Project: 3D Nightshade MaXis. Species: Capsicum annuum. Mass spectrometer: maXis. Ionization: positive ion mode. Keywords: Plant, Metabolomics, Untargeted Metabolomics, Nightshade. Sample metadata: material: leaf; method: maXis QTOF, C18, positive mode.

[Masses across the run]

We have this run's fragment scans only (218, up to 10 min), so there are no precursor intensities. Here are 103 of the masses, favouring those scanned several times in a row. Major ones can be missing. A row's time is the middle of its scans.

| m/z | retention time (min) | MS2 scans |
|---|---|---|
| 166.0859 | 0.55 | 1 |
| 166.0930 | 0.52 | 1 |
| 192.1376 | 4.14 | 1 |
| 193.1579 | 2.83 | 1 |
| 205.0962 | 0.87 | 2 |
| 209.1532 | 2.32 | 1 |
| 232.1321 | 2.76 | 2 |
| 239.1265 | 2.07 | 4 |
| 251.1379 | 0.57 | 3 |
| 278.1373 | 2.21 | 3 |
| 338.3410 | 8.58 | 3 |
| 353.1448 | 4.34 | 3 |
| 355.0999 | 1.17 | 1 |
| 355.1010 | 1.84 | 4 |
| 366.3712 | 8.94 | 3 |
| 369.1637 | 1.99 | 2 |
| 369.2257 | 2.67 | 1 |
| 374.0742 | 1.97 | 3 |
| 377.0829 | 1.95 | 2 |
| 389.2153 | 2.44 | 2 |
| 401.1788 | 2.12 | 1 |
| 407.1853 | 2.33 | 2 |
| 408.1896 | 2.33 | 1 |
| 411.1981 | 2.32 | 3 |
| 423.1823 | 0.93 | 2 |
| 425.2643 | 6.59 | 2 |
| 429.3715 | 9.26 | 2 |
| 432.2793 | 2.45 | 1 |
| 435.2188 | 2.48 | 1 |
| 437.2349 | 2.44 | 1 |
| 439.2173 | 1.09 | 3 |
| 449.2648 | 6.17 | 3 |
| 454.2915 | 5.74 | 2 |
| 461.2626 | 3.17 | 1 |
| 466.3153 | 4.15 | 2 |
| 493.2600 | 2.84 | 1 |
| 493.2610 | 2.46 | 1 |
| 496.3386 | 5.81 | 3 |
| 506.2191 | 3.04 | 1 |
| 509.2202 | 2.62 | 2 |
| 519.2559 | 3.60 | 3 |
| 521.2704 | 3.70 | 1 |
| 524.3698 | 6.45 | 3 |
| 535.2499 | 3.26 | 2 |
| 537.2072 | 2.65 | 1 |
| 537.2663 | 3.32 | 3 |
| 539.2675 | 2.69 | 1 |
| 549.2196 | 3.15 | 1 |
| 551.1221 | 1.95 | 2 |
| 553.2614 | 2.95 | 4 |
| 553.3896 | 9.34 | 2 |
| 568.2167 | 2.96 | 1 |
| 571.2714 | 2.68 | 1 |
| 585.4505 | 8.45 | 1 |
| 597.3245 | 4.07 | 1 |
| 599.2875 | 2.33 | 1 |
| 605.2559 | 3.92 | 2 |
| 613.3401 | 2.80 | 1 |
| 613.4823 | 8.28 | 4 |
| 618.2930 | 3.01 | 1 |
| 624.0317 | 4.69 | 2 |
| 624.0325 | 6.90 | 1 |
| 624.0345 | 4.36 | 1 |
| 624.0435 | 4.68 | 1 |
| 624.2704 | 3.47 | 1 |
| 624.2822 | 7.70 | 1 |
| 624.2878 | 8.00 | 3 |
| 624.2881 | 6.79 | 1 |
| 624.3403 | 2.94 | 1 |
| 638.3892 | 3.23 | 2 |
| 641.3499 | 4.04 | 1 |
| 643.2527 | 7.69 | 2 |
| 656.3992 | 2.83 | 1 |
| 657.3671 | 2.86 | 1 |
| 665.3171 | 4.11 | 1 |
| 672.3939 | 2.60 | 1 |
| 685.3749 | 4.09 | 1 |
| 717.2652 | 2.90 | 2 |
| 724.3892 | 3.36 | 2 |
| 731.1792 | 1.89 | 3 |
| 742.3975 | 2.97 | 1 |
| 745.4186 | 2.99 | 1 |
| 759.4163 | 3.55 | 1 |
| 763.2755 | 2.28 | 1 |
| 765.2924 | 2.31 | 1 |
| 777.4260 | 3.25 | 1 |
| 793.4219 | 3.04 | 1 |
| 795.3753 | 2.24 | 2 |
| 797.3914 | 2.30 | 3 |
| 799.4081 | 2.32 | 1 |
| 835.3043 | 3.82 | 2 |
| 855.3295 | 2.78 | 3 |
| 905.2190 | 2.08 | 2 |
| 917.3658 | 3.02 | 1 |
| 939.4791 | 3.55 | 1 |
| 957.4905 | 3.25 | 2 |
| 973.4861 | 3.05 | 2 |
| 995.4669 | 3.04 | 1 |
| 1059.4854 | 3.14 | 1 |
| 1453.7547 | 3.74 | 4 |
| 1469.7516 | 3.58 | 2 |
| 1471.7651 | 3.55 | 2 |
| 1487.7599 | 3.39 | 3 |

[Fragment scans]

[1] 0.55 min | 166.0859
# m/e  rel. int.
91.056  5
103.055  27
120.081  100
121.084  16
Best structure, with high confidence: Phenylalanine, NC(Cc1ccccc1)C(=O)O (C9H11NO2, [M+H]+). Likely class: Carboxylic acids and derivatives.
Candidates for C9H11NO2 [M+H]+, with the chance of each:
  Phenylalanine, NC(Cc1ccccc1)C(=O)O, p=94%
  none of these, p=6%
Annotated peaks:
  103.055: C8H7+ (loss of CH5NO2)
  120.081: C8H10N+ phenylalanine immonium

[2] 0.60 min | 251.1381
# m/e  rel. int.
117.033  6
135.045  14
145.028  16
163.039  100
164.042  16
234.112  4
Likely Caffeoyl putrescin, NCCCCNC(=O)C=Cc1ccc(O)c(O)c1 (C13H18N2O3, [M+H]+).
Candidates for C13H18N2O3 [M+H]+, with the chance of each:
  Caffeoyl putrescin, NCCCCNC(=O)C=Cc1ccc(O)c(O)c1, p=88%
  none of these, p=12%
Annotated peaks:
  117.033: C8H5O+ (loss of C5H14N2O2)
  135.045: C8H7O2+ from *C=Cc1ccc(O)c(O)c1
  163.039: C9H7O3+ caffeoyl acylium
  234.112: C13H16NO3+ (loss of NH3)

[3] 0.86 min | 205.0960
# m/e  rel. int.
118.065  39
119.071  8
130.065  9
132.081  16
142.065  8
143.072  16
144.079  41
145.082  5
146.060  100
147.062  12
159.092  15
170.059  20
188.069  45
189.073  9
[M+H]+, C11H12N2O2, NC(Cc1c[nH]c2ccccc12)C(=O)O, Tryptophan [level 2].
Annotated peaks:
  118.065: C8H8N+ from *c1c[nH]c2ccccc12
  130.065: C9H8N+ indolylmethyl (quinolinium)
  132.081: C9H10N+ from *Cc1c[nH]c2ccccc12
  142.065: C10H8N+ (loss of CH5NO2)
  146.060: C9H8NO+ (loss of C2H5NO)
  159.092: C10H11N2+ tryptophan immonium
  170.059: C11H8NO+ (loss of H2O + NH3)
  188.069: C11H10NO2+ (loss of NH3)

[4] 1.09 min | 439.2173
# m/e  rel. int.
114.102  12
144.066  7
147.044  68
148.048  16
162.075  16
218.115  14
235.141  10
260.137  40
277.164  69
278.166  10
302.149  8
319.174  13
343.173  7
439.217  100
C20H31N4O7+; most likely C20H30N4O7 as [M+H]+. No structure assigned. Likely class: Cinnamic acids and derivatives.
Candidates for C20H30N4O7 [M+H]+, with the chance of each:
  N=C(NCCCCNC(=O)C=Cc1ccc(O)cc1)NC1OC(CO)C(O)C(O)C1O (in silico), p=15%
  none of these, p=85%
Annotated peaks:
  114.102: C5H12N3+
  144.066: C6H10NO3+
  147.044: C9H7O2+
  162.075: C6H12NO4+
  302.149: C16H20N3O3+ (loss of C4H11NO4)
  439.217: C20H31N4O7+ (precursor)

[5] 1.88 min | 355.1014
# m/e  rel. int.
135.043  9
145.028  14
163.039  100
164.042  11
Putatively Chlorogenic Acid (C16H18O9, [M+H]+): O=C(C=Cc1ccc(O)c(O)c1)OC1CC(O)(C(=O)O)CC(O)C1O Could also be Cryptochlorogenic acid (O=C(C=Cc1ccc(O)c(O)c1)OC1C(O)CC(O)(C(=O)O)CC1O).
Annotated peaks:
  135.043: C8H7O2+
  145.028: C9H5O2+
  163.039: C9H7O3+ (loss of C7H12O6)

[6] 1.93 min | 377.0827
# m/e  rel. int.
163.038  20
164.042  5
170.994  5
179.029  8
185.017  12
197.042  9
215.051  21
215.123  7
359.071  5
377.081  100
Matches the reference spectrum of Chlorogenic Acid. Formula C16H18O9, ion [M+Na]+, structure O=C(C=Cc1ccc(O)c(O)c1)OC1CC(O)(C(=O)O)CC(O)C1O. (Organic oxygen compounds > Organooxygen compounds).
Annotated peaks:
  163.038: C9H7O3+ caffeoyl acylium
  215.051: C7H12NaO6+ (loss of C9H6O3)
  359.071: C16H16NaO8+ (loss of H2O)
  377.081: C16H18NaO9+ (precursor)

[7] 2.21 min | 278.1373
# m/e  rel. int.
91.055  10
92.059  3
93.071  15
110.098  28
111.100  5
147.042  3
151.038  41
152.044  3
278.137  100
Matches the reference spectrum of Convolidine. Formula C15H19NO4, ion [M+H]+, structure COc1cc(C(=O)OC2CC3CCC(C2)N3)ccc1O. Belongs to Benzenoids / Benzene and substituted derivatives.
Annotated peaks:
  91.055: C7H7+ (loss of C8H13NO4)
  151.038: C8H7O3+ from *C(=O)c1ccc(O)c(OC)c1
  278.137: C15H20NO4+ (precursor)

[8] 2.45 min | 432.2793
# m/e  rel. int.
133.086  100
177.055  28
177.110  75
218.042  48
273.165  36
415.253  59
Likely Nonaethylene glycol, OCCOCCOCCOCCOCCOCCOCCOCCOCCO (C18H38O10, [M+NH4]+). Likely class: Organooxygen compounds.
Candidates for C18H38O10 [M+NH4]+, with the chance of each:
  Nonaethylene glycol, OCCOCCOCCOCCOCCOCCOCCOCCOCCO, p=86%
  none of these, p=14%
Annotated peaks:
  133.086: C6H13O3+ from *CCOCCOCCO
  177.055: C10H9O3+
  415.253: C18H39O10+ (loss of NH3)

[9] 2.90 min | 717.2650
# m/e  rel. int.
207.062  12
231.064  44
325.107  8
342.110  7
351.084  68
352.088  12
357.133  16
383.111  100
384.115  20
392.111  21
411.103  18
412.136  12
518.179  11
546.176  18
C38H41N2O12+; most likely C38H40N2O12 as [M+H]+. No structure assigned.
Candidates for C38H40N2O12 [M+H]+, with the chance of each:
  COc1cc(C2c3c(cc(OC)c(O)c3OC)C=C(C(=O)NCC(O)c3ccc(O)cc3)C2C(=O)NCC(O)c2ccc(O)cc2)cc(OC)c1O (in silico), p=17%
  COc1cc(C=C(C(=O)NCC(O)c2ccc(O)cc2)C(=Cc2cc(OC)c(O)c(OC)c2)C(=O)NCC(O)c2ccc(O)cc2)cc(OC)c1O (in silico), p=3%
  none of these, p=80%
Annotated peaks:
  207.062: C6H11N2O6+
  231.064: C13H11O4+
  325.107: C19H17O5+
  357.133: C20H21O6+
  392.111: C22H18NO6+
  411.103: C17H19N2O10+
  518.179: C29H28NO8+ (loss of C9H13NO4)
  546.176: C30H28NO9+ (loss of C8H13NO3)

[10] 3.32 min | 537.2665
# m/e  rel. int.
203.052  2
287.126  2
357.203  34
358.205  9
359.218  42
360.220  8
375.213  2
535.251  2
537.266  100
C26H42NaO10+; most likely C26H42O10 as [M+Na]+. No structure assigned.
Annotated peaks:
  203.052: C6H12NaO6+
  357.203: C20H30NaO4+ (loss of C6H12O6)
  359.218: C20H32NaO4+ (loss of C6H10O6)
  375.213: C20H32NaO5+ (loss of C6H10O5)
  537.266: C26H42NaO10+ (precursor)

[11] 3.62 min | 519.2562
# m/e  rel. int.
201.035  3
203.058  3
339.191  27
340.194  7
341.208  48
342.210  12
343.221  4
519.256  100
C26H40NaO9+; most likely C26H40O9 as [M+Na]+. No structure assigned.
Annotated peaks:
  339.191: C20H28NaO3+ (loss of C6H12O6)
  519.256: C26H40NaO9+ (precursor)

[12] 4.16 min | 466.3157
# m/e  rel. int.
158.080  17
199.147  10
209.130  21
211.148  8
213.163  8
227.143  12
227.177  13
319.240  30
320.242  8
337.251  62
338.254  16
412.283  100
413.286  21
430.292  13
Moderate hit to glycocholic acid, CC(CCC(=O)NCC(=O)O)C1CCC2C3C(O)CC4CC(O)CCC4(C)C3CC(O)C12C; C26H43NO6 as [M+H]+. The formula is firmer than the structure. Alternative with the same formula: glycohyocholic acid (CC(CCC(=O)NCC(=O)O)C1CCC2C3C(O)C(O)C4CC(O)CCC4(C)C3CCC12C).
Annotated peaks:
  158.080: C7H12NO3+
  199.147: C15H19+
  209.130: C16H17+
  211.148: C16H19+
  213.163: C16H21+
  227.143: C16H19O+
  319.240: C24H31+
  337.251: C24H33O+
  412.283: C26H38NO3+ (loss of 3 H2O)
  430.292: C26H40NO4+ (loss of 2 H2O)

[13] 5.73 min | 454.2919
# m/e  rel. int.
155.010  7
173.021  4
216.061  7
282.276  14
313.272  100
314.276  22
LPE 16:0, C21H44NO7P, [M+H]+; lysophosphatidylethanolamine by its class-specific fragments. Branching and the place of the chain on the backbone are not determined.
Annotated peaks:
  155.010: C3H8O5P+
  173.021: C3H10O6P+
  216.061: C5H15NO6P+
  313.272: C19H37O3+ (loss of C2H8NO4P)

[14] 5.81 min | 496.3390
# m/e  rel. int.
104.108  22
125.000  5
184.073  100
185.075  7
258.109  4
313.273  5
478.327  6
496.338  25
LPC 16:0, C24H50NO7P, [M+H]+; lysophosphatidylcholine by its class-specific fragments. The spectrum gives chain length, not branching or attachment site.
Annotated peaks:
  104.108: C5H14NO+
  125.000: C2H6O4P+
  184.073: C5H15NO4P+
  258.109: C8H21NO6P+
  313.273: C19H37O3+ (loss of C5H14NO4P)
  478.327: C24H49NO6P+ (loss of H2O)
  496.338: C24H51NO7P+ (precursor)

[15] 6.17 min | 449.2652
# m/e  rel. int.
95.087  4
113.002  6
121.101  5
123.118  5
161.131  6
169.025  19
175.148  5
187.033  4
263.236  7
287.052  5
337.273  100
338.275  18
Tentatively CCCCCC=CCC=CCCCCCCCC(=O)OCC(O)COP(=O)(O)OC or a related isomer (C22H41O7P, [M+H]+). Likely class: Glycerophospholipids.
Annotated peaks:
  121.101: C9H13+
  123.118: C9H15+
  169.025: C4H10O5P+
  175.148: C13H19+
  263.236: C18H31O+ (loss of C4H11O6P)
  337.273: C21H37O3+ (loss of CH5O4P)

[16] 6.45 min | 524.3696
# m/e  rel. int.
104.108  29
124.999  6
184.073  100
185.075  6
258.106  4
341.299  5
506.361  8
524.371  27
Level 3: LPC 18:0 | C26H54NO7P | [M+H]+.
Annotated peaks:
  104.108: C5H14NO+
  124.999: C2H6O4P+
  184.073: C5H15NO4P+
  506.361: C26H53NO6P+ (loss of H2O)
  524.371: C26H55NO7P+ (precursor)

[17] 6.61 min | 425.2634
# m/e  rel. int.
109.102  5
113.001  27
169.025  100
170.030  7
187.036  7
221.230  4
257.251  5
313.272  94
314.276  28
Tentatively CCCCCCCCCCCCCCCC(=O)OCC(O)COP(=O)(O)OC or a related isomer (C20H41O7P, [M+H]+). Likely class: Glycerophospholipids.
Annotated peaks:
  109.102: C8H13+
  113.001: CH6O4P+
  169.025: C4H10O5P+
  187.036: C4H12O6P+
  313.272: C19H37O3+ (loss of CH5O4P)

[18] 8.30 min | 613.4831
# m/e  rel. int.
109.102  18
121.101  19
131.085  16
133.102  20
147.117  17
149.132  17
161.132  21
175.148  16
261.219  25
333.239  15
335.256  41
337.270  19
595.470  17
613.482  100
C39H65O5+; most likely C39H64O5 as [M+H]+. No structure assigned. Likely class: Glycerolipids.
Annotated peaks:
  109.102: C8H13+
  121.101: C9H13+
  131.085: C10H11+
  133.102: C10H13+
  147.117: C11H15+
  149.132: C11H17+
  161.132: C12H17+
  175.148: C13H19+
  261.219: C18H29O+
  333.239: C21H33O3+
  335.256: C21H35O3+
  595.470: C39H63O4+ (loss of H2O)
  613.482: C39H65O5+ (precursor)

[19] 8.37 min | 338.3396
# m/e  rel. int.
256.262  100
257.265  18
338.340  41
Likely N-cyclohexylhexadecanamide, CCCCCCCCCCCCCCCC(=O)NC1CCCCC1 or a close isomer (C22H43NO, [M+H]+).
Annotated peaks:
  256.262: C16H34NO+ (loss of C6H10)
  338.340: C22H44NO+ (precursor)

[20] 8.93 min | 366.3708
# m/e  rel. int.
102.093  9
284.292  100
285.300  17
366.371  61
Likely N-cyclohexyloctadecanamide, CCCCCCCCCCCCCCCCCC(=O)NC1CCCCC1 or a close isomer (C24H47NO, [M+H]+). Likely class: Fatty Acyls.
Annotated peaks:
  284.292: C18H38NO+ (loss of C6H10)
  366.371: C24H48NO+ (precursor)

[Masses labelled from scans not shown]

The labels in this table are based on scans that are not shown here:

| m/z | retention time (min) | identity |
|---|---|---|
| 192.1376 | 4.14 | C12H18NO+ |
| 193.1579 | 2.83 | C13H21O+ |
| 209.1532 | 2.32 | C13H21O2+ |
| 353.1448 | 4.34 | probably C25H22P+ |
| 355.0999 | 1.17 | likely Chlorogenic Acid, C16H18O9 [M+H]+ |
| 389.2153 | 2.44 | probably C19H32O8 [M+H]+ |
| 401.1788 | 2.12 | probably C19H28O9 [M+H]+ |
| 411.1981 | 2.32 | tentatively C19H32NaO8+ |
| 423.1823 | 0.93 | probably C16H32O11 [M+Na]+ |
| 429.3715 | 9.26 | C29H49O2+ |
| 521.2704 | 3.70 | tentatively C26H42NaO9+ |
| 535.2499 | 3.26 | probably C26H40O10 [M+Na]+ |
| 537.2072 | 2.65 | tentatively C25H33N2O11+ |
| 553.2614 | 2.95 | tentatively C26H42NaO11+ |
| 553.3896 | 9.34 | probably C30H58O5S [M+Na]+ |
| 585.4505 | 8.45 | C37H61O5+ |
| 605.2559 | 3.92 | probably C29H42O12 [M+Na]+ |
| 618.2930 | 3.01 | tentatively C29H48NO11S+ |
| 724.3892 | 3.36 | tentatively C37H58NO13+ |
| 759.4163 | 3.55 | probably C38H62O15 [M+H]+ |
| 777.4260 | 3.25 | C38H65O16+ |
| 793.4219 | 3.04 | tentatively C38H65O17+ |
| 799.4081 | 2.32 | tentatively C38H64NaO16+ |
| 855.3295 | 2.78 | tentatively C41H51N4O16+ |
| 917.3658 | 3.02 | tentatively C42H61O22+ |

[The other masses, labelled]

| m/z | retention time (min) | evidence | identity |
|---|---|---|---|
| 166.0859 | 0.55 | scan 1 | Phenylalanine, C9H11NO2 [M+H]+ |
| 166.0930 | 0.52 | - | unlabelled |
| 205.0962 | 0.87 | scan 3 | putatively Tryptophan, C11H12N2O2 [M+H]+ |
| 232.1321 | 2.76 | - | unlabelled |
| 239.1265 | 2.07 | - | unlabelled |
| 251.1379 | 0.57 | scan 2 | likely Caffeoyl putrescin, C13H18N2O3 [M+H]+ |
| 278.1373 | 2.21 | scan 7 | putatively Convolidine, C15H19NO4 [M+H]+ |
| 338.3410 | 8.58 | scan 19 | likely N-cyclohexylhexadecanamide or an isomer, C22H43NO [M+H]+, usually a lab contaminant |
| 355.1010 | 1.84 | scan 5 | putatively Chlorogenic Acid or an isomer, C16H18O9 [M+H]+ |
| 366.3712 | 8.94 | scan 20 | likely N-cyclohexyloctadecanamide or an isomer, C24H47NO [M+H]+, usually a lab contaminant |
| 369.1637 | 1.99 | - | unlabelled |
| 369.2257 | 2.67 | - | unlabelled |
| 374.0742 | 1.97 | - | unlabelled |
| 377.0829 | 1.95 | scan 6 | putatively Chlorogenic Acid, C16H18O9 [M+Na]+ |
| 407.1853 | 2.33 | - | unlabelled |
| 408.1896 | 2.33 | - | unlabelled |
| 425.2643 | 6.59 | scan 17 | tentatively CCCCCCCCCCCCCCCC(=O)OCC(O)COP(=O)(O)OC or an isomer, C20H41O7P [M+H]+ |
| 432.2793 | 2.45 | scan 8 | likely Nonaethylene glycol, C18H38O10 [M+NH4]+, usually a lab contaminant |
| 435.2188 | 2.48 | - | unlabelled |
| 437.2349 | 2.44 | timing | probably [M+Na]+ of the molecule that gives 432.2793 (likely Nonaethylene glycol), usually a lab contaminant |
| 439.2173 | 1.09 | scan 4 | probably C20H30N4O7 [M+H]+ |
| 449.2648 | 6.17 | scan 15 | tentatively CCCCCC=CCC=CCCCCCCCC(=O)OCC(O)COP(=O)(O)OC or an isomer, C22H41O7P [M+H]+ |
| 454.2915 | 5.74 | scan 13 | LPE 16:0, C21H44NO7P [M+H]+ |
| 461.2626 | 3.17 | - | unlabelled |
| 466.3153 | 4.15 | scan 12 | tentatively glycocholic acid or an isomer, C26H43NO6 [M+H]+ |
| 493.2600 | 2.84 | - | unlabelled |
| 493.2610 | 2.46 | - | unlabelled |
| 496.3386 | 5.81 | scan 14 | LPC 16:0, C24H50NO7P [M+H]+ |
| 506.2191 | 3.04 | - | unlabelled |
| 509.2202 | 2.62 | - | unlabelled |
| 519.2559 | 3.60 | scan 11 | probably C26H40O9 [M+Na]+ |
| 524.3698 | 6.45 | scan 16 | LPC 18:0, C26H54NO7P [M+H]+ |
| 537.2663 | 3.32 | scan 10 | probably C26H42O10 [M+Na]+ |
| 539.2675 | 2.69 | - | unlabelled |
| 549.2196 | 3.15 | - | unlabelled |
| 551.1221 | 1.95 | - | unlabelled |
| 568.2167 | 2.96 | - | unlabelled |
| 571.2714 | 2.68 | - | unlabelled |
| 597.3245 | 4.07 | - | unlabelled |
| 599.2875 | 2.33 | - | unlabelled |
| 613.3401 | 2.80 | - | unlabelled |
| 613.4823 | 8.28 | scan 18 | probably C39H64O5 [M+H]+ |
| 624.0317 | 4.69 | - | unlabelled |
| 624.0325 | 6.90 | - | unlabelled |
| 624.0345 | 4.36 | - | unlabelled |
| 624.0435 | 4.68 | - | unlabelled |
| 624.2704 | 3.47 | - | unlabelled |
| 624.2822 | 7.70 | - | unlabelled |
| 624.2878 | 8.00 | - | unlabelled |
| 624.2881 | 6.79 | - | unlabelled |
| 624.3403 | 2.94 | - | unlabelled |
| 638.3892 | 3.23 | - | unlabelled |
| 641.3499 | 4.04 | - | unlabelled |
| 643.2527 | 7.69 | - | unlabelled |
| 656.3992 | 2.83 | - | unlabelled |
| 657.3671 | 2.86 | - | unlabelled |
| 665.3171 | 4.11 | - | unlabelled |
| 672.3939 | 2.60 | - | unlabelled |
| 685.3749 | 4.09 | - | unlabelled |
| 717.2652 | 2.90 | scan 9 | probably C38H40N2O12 [M+H]+ |
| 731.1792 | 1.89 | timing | probably [2M+Na]+ of the molecule that gives 355.1010 (putatively Chlorogenic Acid or an isomer) |
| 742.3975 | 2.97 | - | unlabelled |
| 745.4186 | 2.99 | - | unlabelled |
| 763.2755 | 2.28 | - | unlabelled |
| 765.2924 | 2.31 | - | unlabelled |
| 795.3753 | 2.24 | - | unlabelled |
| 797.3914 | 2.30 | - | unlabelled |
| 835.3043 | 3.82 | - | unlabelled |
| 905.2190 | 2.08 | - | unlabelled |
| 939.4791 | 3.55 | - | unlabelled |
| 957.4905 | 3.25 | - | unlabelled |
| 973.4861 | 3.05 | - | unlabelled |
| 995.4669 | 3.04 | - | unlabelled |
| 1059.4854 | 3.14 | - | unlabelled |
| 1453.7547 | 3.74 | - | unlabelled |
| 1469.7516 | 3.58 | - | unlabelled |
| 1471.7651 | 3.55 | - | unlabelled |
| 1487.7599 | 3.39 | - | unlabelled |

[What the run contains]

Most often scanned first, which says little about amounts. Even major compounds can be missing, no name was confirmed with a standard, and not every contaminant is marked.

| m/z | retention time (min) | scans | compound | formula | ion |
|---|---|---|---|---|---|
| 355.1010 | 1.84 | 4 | putatively Chlorogenic Acid or an isomer | C16H18O9 | [M+H]+ |
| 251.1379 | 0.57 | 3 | likely Caffeoyl putrescin | C13H18N2O3 | [M+H]+ |
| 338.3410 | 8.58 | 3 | likely N-cyclohexylhexadecanamide or an isomer, usually a lab contaminant | C22H43NO | [M+H]+ |
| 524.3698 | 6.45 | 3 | LPC 18:0 | C26H54NO7P | [M+H]+ |
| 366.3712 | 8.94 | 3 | likely N-cyclohexyloctadecanamide or an isomer, usually a lab contaminant | C24H47NO | [M+H]+ |
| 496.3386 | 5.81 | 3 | LPC 16:0 | C24H50NO7P | [M+H]+ |
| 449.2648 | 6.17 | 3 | tentatively CCCCCC=CCC=CCCCCCCCC(=O)OCC(O)COP(=O)(O)OC or an isomer | C22H41O7P | [M+H]+ |
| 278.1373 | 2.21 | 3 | putatively Convolidine | C15H19NO4 | [M+H]+ |
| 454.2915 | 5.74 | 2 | LPE 16:0 | C21H44NO7P | [M+H]+ |
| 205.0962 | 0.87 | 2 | putatively Tryptophan | C11H12N2O2 | [M+H]+ |
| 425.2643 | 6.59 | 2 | tentatively CCCCCCCCCCCCCCCC(=O)OCC(O)COP(=O)(O)OC or an isomer | C20H41O7P | [M+H]+ |
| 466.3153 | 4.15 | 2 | tentatively glycocholic acid or an isomer | C26H43NO6 | [M+H]+ |
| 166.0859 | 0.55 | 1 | Phenylalanine | C9H11NO2 | [M+H]+ |
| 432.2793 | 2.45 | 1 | likely Nonaethylene glycol, usually a lab contaminant | C18H38O10 | [M+NH4]+ |